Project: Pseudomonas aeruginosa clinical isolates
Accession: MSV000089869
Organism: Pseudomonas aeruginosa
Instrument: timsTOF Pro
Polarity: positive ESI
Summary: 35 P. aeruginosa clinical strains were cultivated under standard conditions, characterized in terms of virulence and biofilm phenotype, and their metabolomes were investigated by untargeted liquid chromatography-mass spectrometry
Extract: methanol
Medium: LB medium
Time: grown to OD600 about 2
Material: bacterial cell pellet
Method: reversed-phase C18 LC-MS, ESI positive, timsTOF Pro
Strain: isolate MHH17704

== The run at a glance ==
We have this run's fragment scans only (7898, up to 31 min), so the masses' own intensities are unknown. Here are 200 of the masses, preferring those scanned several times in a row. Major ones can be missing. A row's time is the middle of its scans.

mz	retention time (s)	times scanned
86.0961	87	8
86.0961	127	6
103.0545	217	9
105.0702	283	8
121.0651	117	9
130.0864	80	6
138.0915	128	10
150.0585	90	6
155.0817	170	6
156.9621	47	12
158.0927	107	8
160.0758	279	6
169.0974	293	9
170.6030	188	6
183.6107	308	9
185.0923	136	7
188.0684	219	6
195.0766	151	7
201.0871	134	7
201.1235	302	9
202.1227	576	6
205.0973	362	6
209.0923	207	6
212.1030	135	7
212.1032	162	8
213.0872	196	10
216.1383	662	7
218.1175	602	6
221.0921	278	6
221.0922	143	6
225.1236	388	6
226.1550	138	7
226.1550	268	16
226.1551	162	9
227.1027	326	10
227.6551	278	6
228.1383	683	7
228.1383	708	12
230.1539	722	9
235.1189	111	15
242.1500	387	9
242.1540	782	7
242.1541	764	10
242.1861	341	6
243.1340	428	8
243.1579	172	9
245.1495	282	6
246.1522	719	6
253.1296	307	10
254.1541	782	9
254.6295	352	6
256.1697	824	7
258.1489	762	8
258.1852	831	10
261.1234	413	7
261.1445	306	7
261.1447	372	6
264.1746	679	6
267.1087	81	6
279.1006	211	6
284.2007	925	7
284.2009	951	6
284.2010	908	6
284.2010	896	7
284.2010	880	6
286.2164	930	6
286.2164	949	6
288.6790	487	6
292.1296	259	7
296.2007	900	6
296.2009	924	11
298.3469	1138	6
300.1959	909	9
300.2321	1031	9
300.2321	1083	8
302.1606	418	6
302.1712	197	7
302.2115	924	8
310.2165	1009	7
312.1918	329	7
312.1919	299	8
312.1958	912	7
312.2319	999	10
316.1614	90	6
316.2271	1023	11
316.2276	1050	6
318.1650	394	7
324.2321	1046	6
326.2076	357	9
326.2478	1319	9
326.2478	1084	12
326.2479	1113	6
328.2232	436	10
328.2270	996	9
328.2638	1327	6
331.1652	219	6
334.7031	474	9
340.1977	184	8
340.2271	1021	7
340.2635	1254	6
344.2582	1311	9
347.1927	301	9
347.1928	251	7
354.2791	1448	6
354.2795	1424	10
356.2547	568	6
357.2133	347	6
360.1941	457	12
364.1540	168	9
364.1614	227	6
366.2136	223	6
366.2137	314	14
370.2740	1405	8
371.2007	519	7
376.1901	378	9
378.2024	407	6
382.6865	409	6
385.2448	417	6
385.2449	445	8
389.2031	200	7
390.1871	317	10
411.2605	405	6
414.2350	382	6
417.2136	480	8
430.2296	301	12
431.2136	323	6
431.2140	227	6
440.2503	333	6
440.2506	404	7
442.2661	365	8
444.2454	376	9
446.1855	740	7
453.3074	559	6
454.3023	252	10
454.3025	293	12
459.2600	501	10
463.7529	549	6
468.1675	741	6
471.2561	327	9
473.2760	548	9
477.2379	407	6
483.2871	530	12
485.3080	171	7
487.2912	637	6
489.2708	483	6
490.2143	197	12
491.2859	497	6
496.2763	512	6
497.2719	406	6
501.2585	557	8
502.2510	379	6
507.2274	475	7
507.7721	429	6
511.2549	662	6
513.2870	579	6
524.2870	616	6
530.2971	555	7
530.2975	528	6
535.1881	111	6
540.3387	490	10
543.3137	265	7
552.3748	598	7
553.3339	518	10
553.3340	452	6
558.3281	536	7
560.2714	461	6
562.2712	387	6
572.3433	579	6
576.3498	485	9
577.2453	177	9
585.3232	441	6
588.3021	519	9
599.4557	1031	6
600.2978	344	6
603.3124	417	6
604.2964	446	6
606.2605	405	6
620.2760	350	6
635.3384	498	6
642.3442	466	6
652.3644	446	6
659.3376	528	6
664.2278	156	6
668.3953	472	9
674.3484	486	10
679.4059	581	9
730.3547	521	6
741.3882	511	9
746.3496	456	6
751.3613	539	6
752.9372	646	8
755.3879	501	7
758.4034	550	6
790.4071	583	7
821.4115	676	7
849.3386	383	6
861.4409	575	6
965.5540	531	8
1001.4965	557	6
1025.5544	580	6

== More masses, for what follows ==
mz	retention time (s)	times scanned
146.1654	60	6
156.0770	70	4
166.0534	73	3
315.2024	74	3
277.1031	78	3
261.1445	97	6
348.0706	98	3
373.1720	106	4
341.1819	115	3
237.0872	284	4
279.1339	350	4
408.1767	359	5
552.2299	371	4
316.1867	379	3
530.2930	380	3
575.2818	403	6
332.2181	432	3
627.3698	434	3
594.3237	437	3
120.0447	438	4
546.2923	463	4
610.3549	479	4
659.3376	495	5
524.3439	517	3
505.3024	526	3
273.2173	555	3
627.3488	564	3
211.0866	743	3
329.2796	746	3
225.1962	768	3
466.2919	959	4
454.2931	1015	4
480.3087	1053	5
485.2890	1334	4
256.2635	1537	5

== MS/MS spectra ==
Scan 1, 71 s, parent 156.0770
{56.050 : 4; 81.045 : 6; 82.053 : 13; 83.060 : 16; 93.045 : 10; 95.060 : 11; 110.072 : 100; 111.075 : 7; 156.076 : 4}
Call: C6H9N3O2, seen as [M+H]+. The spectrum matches histidine, NC(Cc1c[nH]cn1)C(=O)O (MSI level 2). Isomers are not excluded. Class: Carboxylic acids and derivatives.
Assigned peaks: 56.050: C3H6N+ | 81.045: C4H5N2+ from *Cc1c[nH]cn1 | 83.060: C4H7N2+ from *Cc1c[nH]cn1 | 93.045: C5H5N2+ (CH5NO2 lost) | 95.060: C5H7N2+ (CH3NO2 lost) | 110.072: C5H8N3+ histidine immonium | 156.076: precursor

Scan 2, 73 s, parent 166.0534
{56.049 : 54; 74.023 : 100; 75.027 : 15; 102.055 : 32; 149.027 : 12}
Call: Neutral formula C5H11NO3S ([M+H]+); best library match Methionine sulfoxide, SMILES CS(=O)CCC(N)C(=O)O. Compound class: Organic acids and derivatives > Carboxylic acids and derivatives.
Assigned peaks: 56.049: C3H6N+ | 74.023: C2H4NO2+ (C3H8OS lost) | 102.055: C4H8NO2+ from *CCC(N)C(=O)O | 149.027: C5H9O3S+ (NH3 lost)

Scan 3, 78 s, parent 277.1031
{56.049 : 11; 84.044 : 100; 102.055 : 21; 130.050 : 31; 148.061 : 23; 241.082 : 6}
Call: Tentatively Glu-glu, NC(CCC(=O)O)C(=O)NC(CCC(=O)O)C(=O)O or a related isomer (C10H16N2O7, [M+H]+). (p = 0.70). Likely class: Carboxylic acids and derivatives.
Assigned peaks: 56.049: C3H6N+ | 84.044: C4H6NO+ | 102.055: C4H8NO2+ | 130.050: C5H8NO3+ | 148.061: C5H10NO4+ | 241.082: C10H13N2O5+ (2 H2O lost)

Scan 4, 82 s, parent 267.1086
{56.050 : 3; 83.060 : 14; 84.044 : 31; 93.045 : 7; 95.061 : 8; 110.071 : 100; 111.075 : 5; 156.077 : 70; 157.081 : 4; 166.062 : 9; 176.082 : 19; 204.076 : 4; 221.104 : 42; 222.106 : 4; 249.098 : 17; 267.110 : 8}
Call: Tentatively O=C1CCC(C(=O)NC(Cc2cnc[nH]2)C(=O)O)N1 or a related isomer (C11H14N4O4, [M+H]+). (p = 0.62). Likely class: Carboxylic acids and derivatives.
Assigned peaks: 83.060: C4H7N2+ | 84.044: C4H6NO+ | 93.045: C5H5N2+ | 95.061: C5H7N2+ | 110.071: C5H8N3+ | 156.077: C6H10N3O2+ | 166.062: C7H8N3O2+ | 176.082: C9H10N3O+ (C2H5NO3 lost) | 221.104: C10H13N4O2+ (CH2O2 lost) | 249.098: C11H13N4O3+ (H2O lost) | 267.110: precursor

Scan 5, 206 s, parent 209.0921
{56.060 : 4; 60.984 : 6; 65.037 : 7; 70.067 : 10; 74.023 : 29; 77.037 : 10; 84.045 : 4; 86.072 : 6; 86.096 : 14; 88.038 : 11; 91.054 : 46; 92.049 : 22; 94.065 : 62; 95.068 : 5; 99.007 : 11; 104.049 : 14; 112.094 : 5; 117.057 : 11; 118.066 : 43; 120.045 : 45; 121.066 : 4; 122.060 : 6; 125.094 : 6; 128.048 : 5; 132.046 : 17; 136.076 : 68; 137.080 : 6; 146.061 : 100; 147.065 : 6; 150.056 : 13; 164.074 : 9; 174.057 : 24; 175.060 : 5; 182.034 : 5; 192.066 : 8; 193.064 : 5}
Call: [M+H]+, C10H12N2O3, Nc1ccccc1C(=O)CC(N)C(=O)O, Kynurenine [level 2] Isomers are not excluded.
Assigned peaks: 74.023: C2H4NO2+ | 91.054: C7H7+ | 92.049: C6H6N+ from *c1ccccc1N | 94.065: C6H8N+ from *c1ccccc1N | 99.007: C4H3O3+ | 104.049: C7H6N+ | 117.057: C8H7N+• | 118.066: C8H8N+ (C2H5NO3 lost) | 120.045: C7H6NO+ from *C(=O)c1ccccc1N | 136.076: C8H10NO+ from *CC(=O)c1ccccc1N | 146.061: C9H8NO+ (CH5NO2 lost) | 150.056: C8H8NO2+ (C2H5NO lost) | 192.066: C10H10NO3+ (NH3 lost)

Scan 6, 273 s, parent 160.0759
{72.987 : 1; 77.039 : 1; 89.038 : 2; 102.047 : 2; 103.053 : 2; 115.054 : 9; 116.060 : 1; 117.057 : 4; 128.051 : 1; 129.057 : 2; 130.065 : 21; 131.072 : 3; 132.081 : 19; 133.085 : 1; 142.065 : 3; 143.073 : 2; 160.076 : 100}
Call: Tentatively quinolin-4-ylmethanol, OCc1ccnc2ccccc12 (C10H9NO, [M+H]+). (p = 0.60). Likely class: Quinolines and derivatives.
Assigned peaks: 77.039: C6H5+ (C4H5NO lost) | 89.038: C7H5+ (C3H5NO lost) | 115.054: C9H7+ (CH3NO lost) | 117.057: C8H7N+• | 130.065: C9H8N+ (CH2O lost) | 131.072: C9H9N+• | 132.081: C9H10N+ (CO lost) | 142.065: C10H8N+ (H2O lost) | 143.073: C10H9N+• | 160.076: precursor
Possible structures for C10H9NO [M+H]+ (probability): quinolin-4-ylmethanol, OCc1ccnc2ccccc12: 0.60 | none of these: 0.40

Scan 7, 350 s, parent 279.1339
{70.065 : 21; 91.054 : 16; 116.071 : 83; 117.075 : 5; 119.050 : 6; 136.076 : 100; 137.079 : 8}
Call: Putatively tyrosyl-proline (C14H18N2O4, [M+H]+): NC(Cc1ccc(O)cc1)C(=O)N1CCCC1C(=O)O No standard was run, so an isomer is possible.
Assigned peaks: 70.065: C4H8N+ pyrrolinium (proline/pyrrolidine immonium) | 91.054: C7H7+ benzyl/tropylium | 116.071: C5H10NO2+ from *N1CCCC1C(=O)O | 119.050: C8H7O+ | 136.076: C8H10NO+ tyrosine immonium

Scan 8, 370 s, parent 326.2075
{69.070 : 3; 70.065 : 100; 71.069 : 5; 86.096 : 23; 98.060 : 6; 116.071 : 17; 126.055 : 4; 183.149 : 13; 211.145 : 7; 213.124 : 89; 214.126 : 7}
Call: Tentatively Ile-Pro-Pro, CCC(C)C(N)C(=O)N1CCCC1C(=O)N1CCCC1C(=O)O or a related isomer (C16H27N3O4, [M+H]+). (p = 0.56). Likely class: Polypeptides.
Assigned peaks: 70.065: C4H8N+ | 86.096: C5H12N+ | 98.060: C5H8NO+ | 116.071: C5H10NO2+ | 126.055: C6H8NO2+ | 183.149: C10H19N2O+ | 211.145: C11H19N2O2+ | 213.124: C10H17N2O3+

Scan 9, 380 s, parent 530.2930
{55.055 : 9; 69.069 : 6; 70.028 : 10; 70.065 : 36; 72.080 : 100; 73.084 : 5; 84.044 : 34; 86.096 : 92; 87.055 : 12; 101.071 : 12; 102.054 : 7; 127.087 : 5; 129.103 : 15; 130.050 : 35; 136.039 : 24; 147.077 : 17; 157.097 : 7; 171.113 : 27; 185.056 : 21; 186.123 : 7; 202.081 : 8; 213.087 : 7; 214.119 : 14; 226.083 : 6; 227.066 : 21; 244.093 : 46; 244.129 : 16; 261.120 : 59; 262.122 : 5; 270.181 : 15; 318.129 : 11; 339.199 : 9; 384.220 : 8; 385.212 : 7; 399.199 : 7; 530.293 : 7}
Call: Tentatively CCC(C)C(N)C(=O)NCC(=O)NC(C(=O)NC(CC(N)=O)C(=O)NC(CCC(N)=O)C(=O)O)C(C)C or a related isomer (C22H39N7O8, [M+H]+). (p = 0.52). Likely class: Polypeptides.
Assigned peaks: 55.055: C4H7+ | 69.069: C5H9+ | 70.028: C3H4NO+ | 70.065: C4H8N+ | 72.080: C4H10N+ | 84.044: C4H6NO+ | 86.096: C5H12N+ | 87.055: C3H7N2O+ | 101.071: C4H9N2O+ | 102.054: C4H8NO2+ | 127.087: C6H11N2O+ | 129.103: C6H13N2O+ | 130.050: C5H8NO3+ | 136.039: C7H6NO2+ | 147.077: C5H11N2O3+ | 157.097: C7H13N2O2+ | 171.113: C8H15N2O2+ | 185.056: C7H9N2O4+ | 213.087: C9H13N2O4+ | 214.119: C9H16N3O3+ | 226.083: C9H12N3O4+ | 227.066: C9H11N2O5+ | 244.093: C9H14N3O5+ | 244.129: C8H16N6O3+• | 261.120: C9H17N4O5+ | 270.181: C13H24N3O3+ | 318.129: C12H20N3O7+ | 339.199: C11H27N6O6+ | 384.220: C12H30N7O7+ | 399.199: C16H27N6O6+ | 530.293: precursor
Possible structures for C22H39N7O8 [M+H]+ (probability): CCC(C)C(N)C(=O)NCC(=O)NC(C(=O)NC(CC(N)=O)C(=O)NC(CCC(N)=O)C(=O)O)C(C)C: 0.31 | none of these: 0.69

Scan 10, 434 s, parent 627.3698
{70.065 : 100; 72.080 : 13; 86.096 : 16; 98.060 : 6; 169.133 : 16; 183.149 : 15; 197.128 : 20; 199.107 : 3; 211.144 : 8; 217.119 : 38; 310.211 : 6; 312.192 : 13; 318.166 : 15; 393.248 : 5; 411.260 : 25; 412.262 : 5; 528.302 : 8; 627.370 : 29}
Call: Tentatively CCC(C)C(NC(=O)C1CCCN1C(=O)C(N)C(C)C)C(=O)NC(C(=O)N1CCCC1C(=O)NC(C(=O)O)C(C)O)C(C)O or a related isomer (C29H50N6O9, [M+H]+). (p = 0.52). Likely class: Polypeptides.
Assigned peaks: 70.065: C4H8N+ | 72.080: C4H10N+ | 86.096: C5H12N+ | 98.060: C5H8NO+ | 169.133: C9H17N2O+ | 183.149: C10H19N2O+ | 197.128: C10H17N2O2+ | 211.144: C11H19N2O2+ | 217.119: C9H17N2O4+ | 312.192: C15H26N3O4+ | 318.166: C13H24N3O6+ | 393.248: C19H37O8+ | 528.302: C24H42N5O8+ (C5H9NO lost) | 627.370: precursor
Possible structures for C29H50N6O9 [M+H]+ (probability): CCC(C)C(NC(=O)C1CCCN1C(=O)C(N)C(C)C)C(=O)NC(C(=O)N1CCCC1C(=O)NC(C(=O)O)C(C)O)C(C)O: 0.12 | CC(C)CC(NC(=O)C1CCCN1C(=O)C(N)C(C)C)C(=O)NC(C(=O)N1CCCC1C(=O)NC(C(=O)O)C(C)O)C(C)O (in silico): 0.03 | none of these: 0.85

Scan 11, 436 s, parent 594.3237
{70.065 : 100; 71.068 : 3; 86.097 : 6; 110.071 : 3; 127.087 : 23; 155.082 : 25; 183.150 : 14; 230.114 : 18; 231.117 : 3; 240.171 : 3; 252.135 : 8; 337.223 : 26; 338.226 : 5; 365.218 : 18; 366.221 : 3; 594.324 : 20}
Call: Tentatively CCC(C)C(NC(=O)C1CCCN1C(=O)CNC(=O)C1CCCN1)C(=O)N1CCCC1C(=O)NC(CC(N)=O)C(=O)O or a related isomer (C27H43N7O8, [M+H]+). (p = 0.57).
Assigned peaks: 70.065: C4H8N+ | 86.097: C5H12N+ | 127.087: C6H11N2O+ | 155.082: C7H11N2O2+ | 183.150: C10H19N2O+ | 230.114: C9H16N3O4+ | 252.135: C12H18N3O3+ | 594.324: precursor

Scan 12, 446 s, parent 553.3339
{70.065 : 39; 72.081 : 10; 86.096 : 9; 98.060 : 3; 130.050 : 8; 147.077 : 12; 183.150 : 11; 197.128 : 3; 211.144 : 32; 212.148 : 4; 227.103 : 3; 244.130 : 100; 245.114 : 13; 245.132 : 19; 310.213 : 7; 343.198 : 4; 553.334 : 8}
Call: Tentatively CC(C)CC(N)C(=O)N1CCCC1C(=O)NC(C(=O)N1CCCC1C(=O)NC(CCC(N)=O)C(=O)O)C(C)C or a related isomer (C26H44N6O7, [M+H]+). (p = 0.53).
Assigned peaks: 70.065: C4H8N+ | 72.081: C4H10N+ | 86.096: C5H12N+ | 130.050: C5H8NO3+ | 147.077: C5H11N2O3+ | 183.150: C10H19N2O+ | 211.144: C11H19N2O2+ | 244.130: C10H18N3O4+ | 245.114: C10H17N2O5+ | 310.213: C16H28N3O3+ | 553.334: precursor

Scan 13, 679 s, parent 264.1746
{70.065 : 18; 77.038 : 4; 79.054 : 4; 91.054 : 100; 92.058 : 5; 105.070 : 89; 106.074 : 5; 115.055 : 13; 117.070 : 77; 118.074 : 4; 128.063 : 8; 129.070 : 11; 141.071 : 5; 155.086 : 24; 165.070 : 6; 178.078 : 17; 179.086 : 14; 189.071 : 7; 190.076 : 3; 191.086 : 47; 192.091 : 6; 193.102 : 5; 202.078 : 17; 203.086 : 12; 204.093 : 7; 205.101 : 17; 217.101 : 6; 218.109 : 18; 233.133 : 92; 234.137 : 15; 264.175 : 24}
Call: Putatively Nortriptyline (C19H21N, [M+H]+): c1cccc2c1CCc1ccccc1C2=CCCNC No standard was run, so an isomer is possible.
Assigned peaks: 70.065: C4H8N+ | 77.038: C6H5+ phenyl | 79.054: C6H7+ | 91.054: C7H7+ benzyl/tropylium | 105.070: C8H9+ | 115.055: C9H7+ | 117.070: C9H9+ | 129.070: C10H9+ | 141.071: C11H9+ | 155.086: C12H11+ | 165.070: C13H9+ (C6H13N lost) | 178.078: C14H10+• | 179.086: C14H11+ (C5H11N lost) | 191.086: C15H11+ (C4H11N lost) | 193.102: C15H13+ (C4H9N lost) | 205.101: C16H13+ from *C=C1c2ccccc2CCc2ccccc21 | 218.109: C17H14+• | 233.133: C18H17+ (CH5N lost) | 264.175: precursor

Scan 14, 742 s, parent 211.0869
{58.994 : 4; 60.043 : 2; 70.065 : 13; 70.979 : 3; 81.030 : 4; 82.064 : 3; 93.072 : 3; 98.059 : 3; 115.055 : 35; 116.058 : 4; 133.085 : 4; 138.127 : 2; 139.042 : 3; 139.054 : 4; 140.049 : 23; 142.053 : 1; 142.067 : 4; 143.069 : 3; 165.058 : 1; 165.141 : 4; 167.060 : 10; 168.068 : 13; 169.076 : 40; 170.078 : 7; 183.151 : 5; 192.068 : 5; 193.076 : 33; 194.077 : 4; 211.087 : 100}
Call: Tentatively 1-acetyl beta carboline, CC(=O)c1nccc2c1[nH]c1ccccc12 or a related isomer (C13H10N2O, [M+H]+). (p = 0.57).
Assigned peaks: 115.055: C9H7+ (C4H4N2O lost) | 139.054: C11H7+ (C2H4N2O lost) | 140.049: C10H6N+ (C3H5NO lost) | 167.060: C11H7N2+ (C2H4O lost) | 168.068: C11H8N2+• | 169.076: C11H9N2+ (C2H2O lost) | 192.068: C13H8N2+• | 193.076: C13H9N2+ (H2O lost) | 211.087: precursor
Possible structures for C13H10N2O [M+H]+ (probability): 1-acetyl beta carboline, CC(=O)c1nccc2c1[nH]c1ccccc12: 0.46 | 1-(1H-perimidin-2-yl)ethanone, CC(=O)C1=Nc2cccc3cccc(c23)N1: 0.06 | 1-(9H-pyrido[3,4-b]indol-4-yl)ethanone, CC(=O)c1cncc2[nH]c3ccccc3c12: 0.03 | none of these: 0.45

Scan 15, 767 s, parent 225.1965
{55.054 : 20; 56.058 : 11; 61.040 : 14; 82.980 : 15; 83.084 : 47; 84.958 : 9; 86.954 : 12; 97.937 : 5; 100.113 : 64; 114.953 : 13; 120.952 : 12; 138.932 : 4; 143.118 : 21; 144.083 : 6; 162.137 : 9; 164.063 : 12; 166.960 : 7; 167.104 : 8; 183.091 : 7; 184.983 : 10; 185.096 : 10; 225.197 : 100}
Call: Likely Dicyclohexylurea, O=C(NC1CCCCC1)NC1CCCCC1 (C13H24N2O, [M+H]+).

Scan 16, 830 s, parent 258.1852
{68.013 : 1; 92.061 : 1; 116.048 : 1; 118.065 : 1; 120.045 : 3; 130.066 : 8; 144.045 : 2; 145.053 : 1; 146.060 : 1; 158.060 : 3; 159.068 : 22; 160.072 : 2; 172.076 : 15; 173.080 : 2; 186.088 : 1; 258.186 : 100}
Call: Tentatively 2-n-octyl-4-hydroxyquinoline, CCCCCCCCc1cc(=O)c2ccccc2[nH]1 (C17H23NO, [M+H]+). (p = 0.69). Likely class: Quinolines and derivatives.
Assigned peaks: 68.013: C3H2NO+ | 120.045: C7H6NO+ | 130.066: C9H8N+ | 144.045: C9H6NO+ | 146.060: C9H8NO+ | 158.060: C10H8NO+ | 159.068: C10H9NO+• | 172.076: C11H10NO+ (C6H14 lost) | 258.186: precursor
Possible structures for C17H23NO [M+H]+ (probability): 2-n-octyl-4-hydroxyquinoline, CCCCCCCCc1cc(=O)c2ccccc2[nH]1: 0.69 | 2-(6-methylheptyl)-1H-quinolin-4-one, CC(C)CCCCCc1cc(=O)c2ccccc2[nH]1: 0.03 | none of these: 0.28

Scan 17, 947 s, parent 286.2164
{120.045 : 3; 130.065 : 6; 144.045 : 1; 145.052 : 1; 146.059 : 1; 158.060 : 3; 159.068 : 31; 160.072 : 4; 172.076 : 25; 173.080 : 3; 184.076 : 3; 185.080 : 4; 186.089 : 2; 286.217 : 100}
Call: Tentatively 2-Decyl-1H-quinolin-4-one, CCCCCCCCCCc1cc(=O)c2ccccc2[nH]1 or a related isomer (C19H27NO, [M+H]+). (p = 0.60). Likely class: Quinolines and derivatives.
Assigned peaks: 120.045: C7H6NO+ | 130.065: C9H8N+ | 144.045: C9H6NO+ | 158.060: C10H8NO+ | 159.068: C10H9NO+• | 172.076: C11H10NO+ | 286.217: precursor

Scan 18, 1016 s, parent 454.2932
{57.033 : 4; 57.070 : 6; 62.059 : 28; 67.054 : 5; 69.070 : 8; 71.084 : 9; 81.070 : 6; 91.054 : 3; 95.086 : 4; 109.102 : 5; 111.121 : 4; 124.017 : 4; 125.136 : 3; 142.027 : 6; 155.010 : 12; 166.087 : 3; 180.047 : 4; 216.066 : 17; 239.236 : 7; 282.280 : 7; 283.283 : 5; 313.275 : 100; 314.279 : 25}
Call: [M+H]+ of LPE 16:0, C21H44NO7P (rule-based lipid annotation). Branching and the place of the chain on the backbone are not determined.
Assigned peaks: 57.033: C3H5O+ | 57.070: C4H9+ | 62.059: C2H8NO+ | 67.054: C5H7+ | 69.070: C5H9+ | 81.070: C6H9+ | 95.086: C7H11+ | 109.102: C8H13+ | 124.017: C2H7NO3P+ | 142.027: C2H9NO4P+ | 155.010: C3H8O5P+ | 282.280: C18H36NO+ | 313.275: C19H37O3+

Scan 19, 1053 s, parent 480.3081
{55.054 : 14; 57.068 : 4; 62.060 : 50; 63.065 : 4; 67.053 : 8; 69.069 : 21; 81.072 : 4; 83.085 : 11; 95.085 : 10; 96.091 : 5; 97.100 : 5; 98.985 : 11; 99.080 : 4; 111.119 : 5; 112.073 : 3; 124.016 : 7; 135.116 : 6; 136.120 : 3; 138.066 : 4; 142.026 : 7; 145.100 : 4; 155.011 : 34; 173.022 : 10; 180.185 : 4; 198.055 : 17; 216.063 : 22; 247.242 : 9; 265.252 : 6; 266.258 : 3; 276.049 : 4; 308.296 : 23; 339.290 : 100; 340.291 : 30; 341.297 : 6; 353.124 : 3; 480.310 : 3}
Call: Level 3: LPE 18:1 | C23H46NO7P | [M+H]+.
Assigned peaks: 55.054: C4H7+ | 62.060: C2H8NO+ | 67.053: C5H7+ | 69.069: C5H9+ | 83.085: C6H11+ | 95.085: C7H11+ | 98.985: H4O4P+ | 124.016: C2H7NO3P+ | 135.116: C10H15+ | 142.026: C2H9NO4P+ | 155.011: C3H8O5P+ | 216.063: C5H15NO6P+ | 247.242: C18H31+ | 265.252: C18H33O+ | 308.296: C20H38NO+ | 339.290: C21H39O3+ | 480.310: precursor

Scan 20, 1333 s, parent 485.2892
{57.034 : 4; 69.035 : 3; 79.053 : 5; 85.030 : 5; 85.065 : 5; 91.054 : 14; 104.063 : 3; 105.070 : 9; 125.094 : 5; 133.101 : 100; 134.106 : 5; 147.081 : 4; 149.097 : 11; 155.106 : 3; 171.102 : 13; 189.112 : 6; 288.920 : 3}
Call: Likely CCCc1ccc(C2OC(C(O)CO)C3OC(c4ccc(CCC)cc4)OC(CCC)C3O2)cc1 (C29H40O6, [M+H]+). (p = 0.71). Likely class: Benzene and substituted derivatives.
Assigned peaks: 85.065: C5H9O+ | 91.054: C7H7+ benzyl/tropylium | 105.070: C8H9+ | 133.101: C10H13+ | 147.081: C10H11O+ | 149.097: C10H13O+ | 171.102: C9H15O3+ | 189.112: C9H17O4+
Possible structures for C29H40O6 [M+H]+ (probability): CCCc1ccc(C2OC(C(O)CO)C3OC(c4ccc(CCC)cc4)OC(CCC)C3O2)cc1: 0.71 | none of these: 0.29

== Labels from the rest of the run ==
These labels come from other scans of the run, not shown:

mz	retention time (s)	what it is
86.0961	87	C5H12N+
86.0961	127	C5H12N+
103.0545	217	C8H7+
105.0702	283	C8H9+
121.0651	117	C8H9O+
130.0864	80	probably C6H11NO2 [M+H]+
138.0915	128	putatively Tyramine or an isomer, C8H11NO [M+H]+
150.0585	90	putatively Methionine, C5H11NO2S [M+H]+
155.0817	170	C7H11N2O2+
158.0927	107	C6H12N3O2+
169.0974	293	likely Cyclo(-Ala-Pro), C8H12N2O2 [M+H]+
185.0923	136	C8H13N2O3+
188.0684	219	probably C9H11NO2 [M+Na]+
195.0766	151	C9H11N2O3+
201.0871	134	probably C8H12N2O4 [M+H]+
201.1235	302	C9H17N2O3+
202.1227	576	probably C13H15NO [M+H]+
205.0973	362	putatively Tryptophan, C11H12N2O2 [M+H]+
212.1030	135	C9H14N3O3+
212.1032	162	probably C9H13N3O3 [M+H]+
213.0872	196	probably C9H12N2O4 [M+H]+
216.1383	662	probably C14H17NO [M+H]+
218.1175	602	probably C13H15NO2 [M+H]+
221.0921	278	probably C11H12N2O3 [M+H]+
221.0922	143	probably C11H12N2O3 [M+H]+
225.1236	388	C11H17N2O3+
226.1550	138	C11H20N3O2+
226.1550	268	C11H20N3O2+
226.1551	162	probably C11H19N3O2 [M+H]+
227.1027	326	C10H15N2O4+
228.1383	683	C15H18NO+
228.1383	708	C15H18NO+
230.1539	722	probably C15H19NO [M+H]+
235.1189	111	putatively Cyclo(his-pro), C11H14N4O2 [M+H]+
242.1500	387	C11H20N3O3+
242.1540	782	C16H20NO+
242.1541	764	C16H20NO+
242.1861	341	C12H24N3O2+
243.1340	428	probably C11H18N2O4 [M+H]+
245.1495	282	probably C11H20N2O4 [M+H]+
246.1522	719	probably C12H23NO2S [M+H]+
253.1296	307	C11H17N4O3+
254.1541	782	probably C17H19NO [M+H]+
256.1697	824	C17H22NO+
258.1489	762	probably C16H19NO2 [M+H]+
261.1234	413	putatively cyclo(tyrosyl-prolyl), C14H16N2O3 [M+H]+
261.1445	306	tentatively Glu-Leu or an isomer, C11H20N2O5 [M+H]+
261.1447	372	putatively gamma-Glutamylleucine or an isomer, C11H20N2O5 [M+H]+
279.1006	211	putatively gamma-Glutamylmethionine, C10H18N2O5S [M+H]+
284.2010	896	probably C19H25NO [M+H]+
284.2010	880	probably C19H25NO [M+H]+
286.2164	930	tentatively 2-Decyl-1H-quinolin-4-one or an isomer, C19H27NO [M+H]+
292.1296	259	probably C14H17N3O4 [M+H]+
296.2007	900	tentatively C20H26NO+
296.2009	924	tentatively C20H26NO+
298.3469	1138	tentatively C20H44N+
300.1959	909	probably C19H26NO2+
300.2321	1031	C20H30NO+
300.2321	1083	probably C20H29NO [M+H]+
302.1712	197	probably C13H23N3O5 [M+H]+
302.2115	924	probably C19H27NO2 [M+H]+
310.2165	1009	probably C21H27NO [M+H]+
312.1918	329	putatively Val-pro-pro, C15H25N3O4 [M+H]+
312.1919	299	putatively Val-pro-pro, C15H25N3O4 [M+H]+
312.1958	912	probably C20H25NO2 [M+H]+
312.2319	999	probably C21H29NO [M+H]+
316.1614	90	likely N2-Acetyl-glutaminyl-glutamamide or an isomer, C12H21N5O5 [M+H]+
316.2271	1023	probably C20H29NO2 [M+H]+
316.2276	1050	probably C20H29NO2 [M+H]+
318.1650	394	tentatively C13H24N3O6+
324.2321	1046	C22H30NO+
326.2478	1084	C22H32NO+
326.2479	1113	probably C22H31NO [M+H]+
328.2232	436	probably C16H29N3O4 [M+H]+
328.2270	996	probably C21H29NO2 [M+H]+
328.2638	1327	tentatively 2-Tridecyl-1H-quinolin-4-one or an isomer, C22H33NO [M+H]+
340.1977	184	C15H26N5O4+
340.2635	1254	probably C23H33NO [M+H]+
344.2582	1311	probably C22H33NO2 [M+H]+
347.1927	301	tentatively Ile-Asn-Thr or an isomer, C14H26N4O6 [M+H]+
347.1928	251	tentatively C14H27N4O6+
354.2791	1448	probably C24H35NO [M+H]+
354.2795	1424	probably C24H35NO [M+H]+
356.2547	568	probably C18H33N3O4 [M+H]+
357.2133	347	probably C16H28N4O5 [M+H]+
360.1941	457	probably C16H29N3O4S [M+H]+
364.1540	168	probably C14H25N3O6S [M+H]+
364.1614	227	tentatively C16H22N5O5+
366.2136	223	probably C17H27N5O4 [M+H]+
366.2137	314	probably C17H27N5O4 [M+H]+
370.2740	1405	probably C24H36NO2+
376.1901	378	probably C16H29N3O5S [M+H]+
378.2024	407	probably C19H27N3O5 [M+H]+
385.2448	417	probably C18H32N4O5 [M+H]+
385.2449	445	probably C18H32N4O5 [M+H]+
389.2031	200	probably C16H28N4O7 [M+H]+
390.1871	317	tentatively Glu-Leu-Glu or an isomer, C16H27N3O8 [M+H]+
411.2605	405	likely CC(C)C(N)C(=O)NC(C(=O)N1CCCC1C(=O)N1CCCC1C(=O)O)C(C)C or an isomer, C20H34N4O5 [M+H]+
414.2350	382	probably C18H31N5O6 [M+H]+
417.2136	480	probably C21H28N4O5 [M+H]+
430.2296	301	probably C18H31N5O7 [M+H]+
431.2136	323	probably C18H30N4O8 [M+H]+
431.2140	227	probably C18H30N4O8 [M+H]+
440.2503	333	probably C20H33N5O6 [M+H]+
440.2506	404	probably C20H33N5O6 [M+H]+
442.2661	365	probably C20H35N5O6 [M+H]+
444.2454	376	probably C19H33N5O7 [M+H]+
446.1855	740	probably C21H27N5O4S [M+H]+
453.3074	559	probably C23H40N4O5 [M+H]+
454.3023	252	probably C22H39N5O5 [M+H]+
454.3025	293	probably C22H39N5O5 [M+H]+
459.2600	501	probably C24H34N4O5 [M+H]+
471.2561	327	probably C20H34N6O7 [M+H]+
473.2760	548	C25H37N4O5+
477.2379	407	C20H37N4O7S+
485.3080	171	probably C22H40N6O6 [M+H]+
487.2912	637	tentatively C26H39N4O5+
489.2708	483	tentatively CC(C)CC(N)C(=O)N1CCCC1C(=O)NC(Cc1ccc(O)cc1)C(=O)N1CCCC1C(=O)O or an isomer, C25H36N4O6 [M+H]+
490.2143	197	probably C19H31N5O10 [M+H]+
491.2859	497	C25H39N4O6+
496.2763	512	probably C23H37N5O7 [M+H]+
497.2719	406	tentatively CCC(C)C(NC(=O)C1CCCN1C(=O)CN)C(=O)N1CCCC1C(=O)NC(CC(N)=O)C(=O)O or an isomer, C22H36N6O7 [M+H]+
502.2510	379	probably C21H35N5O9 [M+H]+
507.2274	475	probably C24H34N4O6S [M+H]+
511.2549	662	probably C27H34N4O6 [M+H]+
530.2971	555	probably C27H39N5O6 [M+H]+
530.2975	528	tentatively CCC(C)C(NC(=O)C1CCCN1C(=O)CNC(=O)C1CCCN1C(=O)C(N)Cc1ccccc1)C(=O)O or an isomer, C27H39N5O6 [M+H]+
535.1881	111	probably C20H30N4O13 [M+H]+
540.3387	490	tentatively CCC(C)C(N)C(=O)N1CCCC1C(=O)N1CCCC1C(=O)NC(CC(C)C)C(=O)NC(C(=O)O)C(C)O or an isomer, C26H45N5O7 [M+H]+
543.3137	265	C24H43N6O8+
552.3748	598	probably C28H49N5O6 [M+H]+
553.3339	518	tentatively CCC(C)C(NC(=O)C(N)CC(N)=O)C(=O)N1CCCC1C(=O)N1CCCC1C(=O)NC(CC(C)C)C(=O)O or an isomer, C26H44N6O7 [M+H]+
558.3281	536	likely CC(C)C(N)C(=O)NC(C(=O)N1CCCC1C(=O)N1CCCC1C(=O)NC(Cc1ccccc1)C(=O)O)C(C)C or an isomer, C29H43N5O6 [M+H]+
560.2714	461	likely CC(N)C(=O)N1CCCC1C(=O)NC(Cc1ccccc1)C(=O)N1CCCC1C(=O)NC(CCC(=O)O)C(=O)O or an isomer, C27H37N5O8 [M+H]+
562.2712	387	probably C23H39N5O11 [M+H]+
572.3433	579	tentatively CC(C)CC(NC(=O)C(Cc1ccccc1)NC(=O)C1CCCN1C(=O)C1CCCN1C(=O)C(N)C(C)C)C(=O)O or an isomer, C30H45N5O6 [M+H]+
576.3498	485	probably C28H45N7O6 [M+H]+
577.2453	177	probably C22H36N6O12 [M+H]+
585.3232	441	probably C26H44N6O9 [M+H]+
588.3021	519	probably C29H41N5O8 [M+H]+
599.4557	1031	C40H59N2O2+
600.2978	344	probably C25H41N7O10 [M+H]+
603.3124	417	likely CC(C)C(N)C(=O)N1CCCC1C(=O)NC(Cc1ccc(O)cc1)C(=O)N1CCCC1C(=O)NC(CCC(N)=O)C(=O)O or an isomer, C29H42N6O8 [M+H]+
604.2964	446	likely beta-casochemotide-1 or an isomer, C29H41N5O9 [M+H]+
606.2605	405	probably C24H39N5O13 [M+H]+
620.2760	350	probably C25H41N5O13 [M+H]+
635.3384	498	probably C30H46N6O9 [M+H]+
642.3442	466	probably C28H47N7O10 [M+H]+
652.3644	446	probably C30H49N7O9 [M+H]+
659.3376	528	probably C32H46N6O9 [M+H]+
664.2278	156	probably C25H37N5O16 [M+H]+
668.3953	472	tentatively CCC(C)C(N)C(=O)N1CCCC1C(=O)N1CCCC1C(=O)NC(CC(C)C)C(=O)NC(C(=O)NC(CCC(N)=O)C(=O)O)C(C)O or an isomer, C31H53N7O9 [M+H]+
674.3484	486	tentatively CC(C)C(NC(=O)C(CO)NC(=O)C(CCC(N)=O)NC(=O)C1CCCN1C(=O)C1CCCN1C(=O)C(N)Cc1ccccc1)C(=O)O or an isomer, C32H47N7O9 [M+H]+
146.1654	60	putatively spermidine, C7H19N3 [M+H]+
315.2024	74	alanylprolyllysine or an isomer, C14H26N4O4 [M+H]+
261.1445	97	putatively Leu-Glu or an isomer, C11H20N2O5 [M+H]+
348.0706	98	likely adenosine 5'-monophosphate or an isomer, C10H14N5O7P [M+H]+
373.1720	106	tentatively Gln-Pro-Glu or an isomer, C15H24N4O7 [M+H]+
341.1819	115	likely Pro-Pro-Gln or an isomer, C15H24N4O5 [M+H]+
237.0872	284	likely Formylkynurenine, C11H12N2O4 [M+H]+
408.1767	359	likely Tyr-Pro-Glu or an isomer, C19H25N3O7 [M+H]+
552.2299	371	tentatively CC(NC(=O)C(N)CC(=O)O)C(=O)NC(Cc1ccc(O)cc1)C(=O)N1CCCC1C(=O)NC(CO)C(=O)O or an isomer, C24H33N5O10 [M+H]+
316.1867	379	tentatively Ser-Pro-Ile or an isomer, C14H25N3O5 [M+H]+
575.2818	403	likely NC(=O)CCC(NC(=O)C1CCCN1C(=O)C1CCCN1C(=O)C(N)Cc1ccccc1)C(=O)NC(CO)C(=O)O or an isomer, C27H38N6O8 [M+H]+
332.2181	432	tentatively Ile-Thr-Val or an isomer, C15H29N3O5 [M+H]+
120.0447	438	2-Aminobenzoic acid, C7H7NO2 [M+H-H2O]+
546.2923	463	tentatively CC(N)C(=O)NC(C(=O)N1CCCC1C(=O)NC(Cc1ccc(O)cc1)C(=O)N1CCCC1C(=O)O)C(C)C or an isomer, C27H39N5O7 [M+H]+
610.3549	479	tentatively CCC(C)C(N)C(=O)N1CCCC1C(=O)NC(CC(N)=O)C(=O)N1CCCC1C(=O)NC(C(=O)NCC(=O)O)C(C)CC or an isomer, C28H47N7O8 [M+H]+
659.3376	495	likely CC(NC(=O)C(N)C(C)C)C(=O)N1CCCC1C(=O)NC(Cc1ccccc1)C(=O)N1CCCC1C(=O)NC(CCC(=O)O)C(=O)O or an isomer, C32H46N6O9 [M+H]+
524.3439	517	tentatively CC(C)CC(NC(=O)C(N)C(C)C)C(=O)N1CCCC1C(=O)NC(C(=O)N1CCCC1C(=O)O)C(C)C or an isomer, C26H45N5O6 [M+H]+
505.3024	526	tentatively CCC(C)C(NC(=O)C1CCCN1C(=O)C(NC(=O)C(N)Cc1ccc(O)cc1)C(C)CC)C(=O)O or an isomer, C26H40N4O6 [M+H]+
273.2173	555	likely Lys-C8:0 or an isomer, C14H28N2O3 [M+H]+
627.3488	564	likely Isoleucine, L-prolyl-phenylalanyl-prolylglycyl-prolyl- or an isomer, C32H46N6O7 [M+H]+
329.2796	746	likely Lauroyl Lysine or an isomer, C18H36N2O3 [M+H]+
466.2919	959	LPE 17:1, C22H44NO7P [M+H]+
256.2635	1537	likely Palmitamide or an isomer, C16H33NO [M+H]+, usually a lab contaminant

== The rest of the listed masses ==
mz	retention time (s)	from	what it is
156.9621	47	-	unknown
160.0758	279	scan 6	tentatively quinolin-4-ylmethanol, C10H9NO [M+H]+
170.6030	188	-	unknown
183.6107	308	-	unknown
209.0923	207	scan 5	putatively Kynurenine, C10H12N2O3 [M+H]+
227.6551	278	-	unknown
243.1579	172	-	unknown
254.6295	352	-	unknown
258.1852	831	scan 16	tentatively 2-n-octyl-4-hydroxyquinoline, C17H23NO [M+H]+
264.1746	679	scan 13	putatively Nortriptyline, C19H21N [M+H]+
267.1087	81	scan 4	tentatively O=C1CCC(C(=O)NC(Cc2cnc[nH]2)C(=O)O)N1 or an isomer, C11H14N4O4 [M+H]+
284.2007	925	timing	probably [M+H-H2O]+ of the molecule that gives 302.2115 (C19H27NO2)
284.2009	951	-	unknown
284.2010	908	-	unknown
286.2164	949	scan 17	tentatively 2-Decyl-1H-quinolin-4-one or an isomer, C19H27NO [M+H]+
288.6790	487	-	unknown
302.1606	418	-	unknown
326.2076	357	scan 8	tentatively Ile-Pro-Pro or an isomer, C16H27N3O4 [M+H]+
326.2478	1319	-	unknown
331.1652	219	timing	probably [2M+H]+ of the molecule that gives 188.0684 (C9H11NO2)
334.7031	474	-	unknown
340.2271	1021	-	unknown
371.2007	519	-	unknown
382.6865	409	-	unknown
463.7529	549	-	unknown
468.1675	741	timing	probably [M+Na]+ of the molecule that gives 446.1855 (C21H27N5O4S)
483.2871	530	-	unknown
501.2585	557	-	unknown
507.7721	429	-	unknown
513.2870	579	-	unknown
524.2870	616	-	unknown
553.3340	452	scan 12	tentatively CC(C)CC(N)C(=O)N1CCCC1C(=O)NC(C(=O)N1CCCC1C(=O)NC(CCC(N)=O)C(=O)O)C(C)C or an isomer, C26H44N6O7 [M+H]+
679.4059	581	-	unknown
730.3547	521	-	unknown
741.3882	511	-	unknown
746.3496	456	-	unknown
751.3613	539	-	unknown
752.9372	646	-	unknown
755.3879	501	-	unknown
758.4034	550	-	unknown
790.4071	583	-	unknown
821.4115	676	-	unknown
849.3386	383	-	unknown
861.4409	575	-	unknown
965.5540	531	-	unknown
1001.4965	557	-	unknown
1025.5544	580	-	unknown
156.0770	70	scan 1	putatively histidine, C6H9N3O2 [M+H]+
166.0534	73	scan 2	putatively Methionine sulfoxide, C5H11NO3S [M+H]+
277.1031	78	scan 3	tentatively Glu-glu or an isomer, C10H16N2O7 [M+H]+
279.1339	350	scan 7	putatively tyrosyl-proline, C14H18N2O4 [M+H]+
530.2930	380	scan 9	tentatively CCC(C)C(N)C(=O)NCC(=O)NC(C(=O)NC(CC(N)=O)C(=O)NC(CCC(N)=O)C(=O)O)C(C)C or an isomer, C22H39N7O8 [M+H]+
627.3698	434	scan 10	tentatively CCC(C)C(NC(=O)C1CCCN1C(=O)C(N)C(C)C)C(=O)NC(C(=O)N1CCCC1C(=O)NC(C(=O)O)C(C)O)C(C)O or an isomer, C29H50N6O9 [M+H]+
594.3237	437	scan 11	tentatively CCC(C)C(NC(=O)C1CCCN1C(=O)CNC(=O)C1CCCN1)C(=O)N1CCCC1C(=O)NC(CC(N)=O)C(=O)O or an isomer, C27H43N7O8 [M+H]+
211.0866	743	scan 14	tentatively 1-acetyl beta carboline or an isomer, C13H10N2O [M+H]+
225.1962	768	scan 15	likely Dicyclohexylurea, C13H24N2O [M+H]+, usually a lab contaminant
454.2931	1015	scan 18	LPE 16:0, C21H44NO7P [M+H]+
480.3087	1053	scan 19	LPE 18:1, C23H46NO7P [M+H]+
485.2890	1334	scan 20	likely CCCc1ccc(C2OC(C(O)CO)C3OC(c4ccc(CCC)cc4)OC(CCC)C3O2)cc1, C29H40O6 [M+H]+

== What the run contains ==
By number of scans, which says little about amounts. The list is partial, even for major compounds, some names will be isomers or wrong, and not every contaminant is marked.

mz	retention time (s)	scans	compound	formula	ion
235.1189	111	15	putatively Cyclo(his-pro)	C11H14N4O2	[M+H]+
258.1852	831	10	tentatively 2-n-octyl-4-hydroxyquinoline	C17H23NO	[M+H]+
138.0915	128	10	putatively Tyramine or an isomer	C8H11NO	[M+H]+
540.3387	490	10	tentatively CCC(C)C(N)C(=O)N1CCCC1C(=O)N1CCCC1C(=O)NC(CC(C)C)C(=O)NC(C(=O)O)C(C)O or an isomer	C26H45N5O7	[M+H]+
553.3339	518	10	tentatively CCC(C)C(NC(=O)C(N)CC(N)=O)C(=O)N1CCCC1C(=O)N1CCCC1C(=O)NC(CC(C)C)C(=O)O or an isomer	C26H44N6O7	[M+H]+
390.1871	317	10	tentatively Glu-Leu-Glu or an isomer	C16H27N3O8	[M+H]+
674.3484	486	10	tentatively CC(C)C(NC(=O)C(CO)NC(=O)C(CCC(N)=O)NC(=O)C1CCCN1C(=O)C1CCCN1C(=O)C(N)Cc1ccccc1)C(=O)O or an isomer	C32H47N7O9	[M+H]+
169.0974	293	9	likely Cyclo(-Ala-Pro)	C8H12N2O2	[M+H]+
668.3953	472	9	tentatively CCC(C)C(N)C(=O)N1CCCC1C(=O)N1CCCC1C(=O)NC(CC(C)C)C(=O)NC(C(=O)NC(CCC(N)=O)C(=O)O)C(C)O or an isomer	C31H53N7O9	[M+H]+
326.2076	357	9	tentatively Ile-Pro-Pro or an isomer	C16H27N3O4	[M+H]+
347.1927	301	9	tentatively Ile-Asn-Thr or an isomer	C14H26N4O6	[M+H]+
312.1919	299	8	putatively Val-pro-pro	C15H25N3O4	[M+H]+
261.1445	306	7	tentatively Glu-Leu or an isomer	C11H20N2O5	[M+H]+
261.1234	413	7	putatively cyclo(tyrosyl-prolyl)	C14H16N2O3	[M+H]+
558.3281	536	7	likely CC(C)C(N)C(=O)NC(C(=O)N1CCCC1C(=O)N1CCCC1C(=O)NC(Cc1ccccc1)C(=O)O)C(C)C or an isomer	C29H43N5O6	[M+H]+
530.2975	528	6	tentatively CCC(C)C(NC(=O)C1CCCN1C(=O)CNC(=O)C1CCCN1C(=O)C(N)Cc1ccccc1)C(=O)O or an isomer	C27H39N5O6	[M+H]+
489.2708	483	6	tentatively CC(C)CC(N)C(=O)N1CCCC1C(=O)NC(Cc1ccc(O)cc1)C(=O)N1CCCC1C(=O)O or an isomer	C25H36N4O6	[M+H]+
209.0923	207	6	putatively Kynurenine	C10H12N2O3	[M+H]+
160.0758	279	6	tentatively quinolin-4-ylmethanol	C10H9NO	[M+H]+
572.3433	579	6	tentatively CC(C)CC(NC(=O)C(Cc1ccccc1)NC(=O)C1CCCN1C(=O)C1CCCN1C(=O)C(N)C(C)C)C(=O)O or an isomer	C30H45N5O6	[M+H]+
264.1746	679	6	putatively Nortriptyline	C19H21N	[M+H]+
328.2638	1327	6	tentatively 2-Tridecyl-1H-quinolin-4-one or an isomer	C22H33NO	[M+H]+
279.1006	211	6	putatively gamma-Glutamylmethionine	C10H18N2O5S	[M+H]+
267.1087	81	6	tentatively O=C1CCC(C(=O)NC(Cc2cnc[nH]2)C(=O)O)N1 or an isomer	C11H14N4O4	[M+H]+
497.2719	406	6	tentatively CCC(C)C(NC(=O)C1CCCN1C(=O)CN)C(=O)N1CCCC1C(=O)NC(CC(N)=O)C(=O)O or an isomer	C22H36N6O7	[M+H]+
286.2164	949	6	tentatively 2-Decyl-1H-quinolin-4-one or an isomer	C19H27NO	[M+H]+
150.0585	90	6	putatively Methionine	C5H11NO2S	[M+H]+
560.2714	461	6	likely CC(N)C(=O)N1CCCC1C(=O)NC(Cc1ccccc1)C(=O)N1CCCC1C(=O)NC(CCC(=O)O)C(=O)O or an isomer	C27H37N5O8	[M+H]+
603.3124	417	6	likely CC(C)C(N)C(=O)N1CCCC1C(=O)NC(Cc1ccc(O)cc1)C(=O)N1CCCC1C(=O)NC(CCC(N)=O)C(=O)O or an isomer	C29H42N6O8	[M+H]+
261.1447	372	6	putatively gamma-Glutamylleucine or an isomer	C11H20N2O5	[M+H]+
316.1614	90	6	likely N2-Acetyl-glutaminyl-glutamamide or an isomer	C12H21N5O5	[M+H]+
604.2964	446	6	likely beta-casochemotide-1 or an isomer	C29H41N5O9	[M+H]+
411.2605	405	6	likely CC(C)C(N)C(=O)NC(C(=O)N1CCCC1C(=O)N1CCCC1C(=O)O)C(C)C or an isomer	C20H34N4O5	[M+H]+
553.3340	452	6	tentatively CC(C)CC(N)C(=O)N1CCCC1C(=O)NC(C(=O)N1CCCC1C(=O)NC(CCC(N)=O)C(=O)O)C(C)C or an isomer	C26H44N6O7	[M+H]+
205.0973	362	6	putatively Tryptophan	C11H12N2O2	[M+H]+
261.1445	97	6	putatively Leu-Glu or an isomer	C11H20N2O5	[M+H]+
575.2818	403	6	likely NC(=O)CCC(NC(=O)C1CCCN1C(=O)C1CCCN1C(=O)C(N)Cc1ccccc1)C(=O)NC(CO)C(=O)O or an isomer	C27H38N6O8	[M+H]+
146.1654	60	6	putatively spermidine	C7H19N3	[M+H]+
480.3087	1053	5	LPE 18:1	C23H46NO7P	[M+H]+
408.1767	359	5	likely Tyr-Pro-Glu or an isomer	C19H25N3O7	[M+H]+
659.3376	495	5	likely CC(NC(=O)C(N)C(C)C)C(=O)N1CCCC1C(=O)NC(Cc1ccccc1)C(=O)N1CCCC1C(=O)NC(CCC(=O)O)C(=O)O or an isomer	C32H46N6O9	[M+H]+
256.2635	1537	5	likely Palmitamide or an isomer, usually a lab contaminant	C16H33NO	[M+H]+
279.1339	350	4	putatively tyrosyl-proline	C14H18N2O4	[M+H]+
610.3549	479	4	tentatively CCC(C)C(N)C(=O)N1CCCC1C(=O)NC(CC(N)=O)C(=O)N1CCCC1C(=O)NC(C(=O)NCC(=O)O)C(C)CC or an isomer	C28H47N7O8	[M+H]+
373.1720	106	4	tentatively Gln-Pro-Glu or an isomer	C15H24N4O7	[M+H]+
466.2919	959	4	LPE 17:1	C22H44NO7P	[M+H]+
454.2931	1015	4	LPE 16:0	C21H44NO7P	[M+H]+
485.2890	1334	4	likely CCCc1ccc(C2OC(C(O)CO)C3OC(c4ccc(CCC)cc4)OC(CCC)C3O2)cc1	C29H40O6	[M+H]+
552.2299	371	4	tentatively CC(NC(=O)C(N)CC(=O)O)C(=O)NC(Cc1ccc(O)cc1)C(=O)N1CCCC1C(=O)NC(CO)C(=O)O or an isomer	C24H33N5O10	[M+H]+
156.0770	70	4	putatively histidine	C6H9N3O2	[M+H]+
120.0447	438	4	2-Aminobenzoic acid	C7H7NO2	[M+H-H2O]+
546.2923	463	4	tentatively CC(N)C(=O)NC(C(=O)N1CCCC1C(=O)NC(Cc1ccc(O)cc1)C(=O)N1CCCC1C(=O)O)C(C)C or an isomer	C27H39N5O7	[M+H]+
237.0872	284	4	likely Formylkynurenine	C11H12N2O4	[M+H]+
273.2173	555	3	likely Lys-C8:0 or an isomer	C14H28N2O3	[M+H]+
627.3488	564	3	likely Isoleucine, L-prolyl-phenylalanyl-prolylglycyl-prolyl- or an isomer	C32H46N6O7	[M+H]+
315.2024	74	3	alanylprolyllysine or an isomer	C14H26N4O4	[M+H]+
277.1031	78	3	tentatively Glu-glu or an isomer	C10H16N2O7	[M+H]+
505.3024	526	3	tentatively CCC(C)C(NC(=O)C1CCCN1C(=O)C(NC(=O)C(N)Cc1ccc(O)cc1)C(C)CC)C(=O)O or an isomer	C26H40N4O6	[M+H]+
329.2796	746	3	likely Lauroyl Lysine or an isomer	C18H36N2O3	[M+H]+
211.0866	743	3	tentatively 1-acetyl beta carboline or an isomer	C13H10N2O	[M+H]+
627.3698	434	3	tentatively CCC(C)C(NC(=O)C1CCCN1C(=O)C(N)C(C)C)C(=O)NC(C(=O)N1CCCC1C(=O)NC(C(=O)O)C(C)O)C(C)O or an isomer	C29H50N6O9	[M+H]+
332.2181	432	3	tentatively Ile-Thr-Val or an isomer	C15H29N3O5	[M+H]+
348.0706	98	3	likely adenosine 5'-monophosphate or an isomer	C10H14N5O7P	[M+H]+
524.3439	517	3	tentatively CC(C)CC(NC(=O)C(N)C(C)C)C(=O)N1CCCC1C(=O)NC(C(=O)N1CCCC1C(=O)O)C(C)C or an isomer	C26H45N5O6	[M+H]+
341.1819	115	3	likely Pro-Pro-Gln or an isomer	C15H24N4O5	[M+H]+
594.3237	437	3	tentatively CCC(C)C(NC(=O)C1CCCN1C(=O)CNC(=O)C1CCCN1)C(=O)N1CCCC1C(=O)NC(CC(N)=O)C(=O)O or an isomer	C27H43N7O8	[M+H]+
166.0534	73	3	putatively Methionine sulfoxide	C5H11NO3S	[M+H]+
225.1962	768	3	likely Dicyclohexylurea, usually a lab contaminant	C13H24N2O	[M+H]+
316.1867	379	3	tentatively Ser-Pro-Ile or an isomer	C14H25N3O5	[M+H]+
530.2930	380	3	tentatively CCC(C)C(N)C(=O)NCC(=O)NC(C(=O)NC(CC(N)=O)C(=O)NC(CCC(N)=O)C(=O)O)C(C)C or an isomer	C22H39N7O8	[M+H]+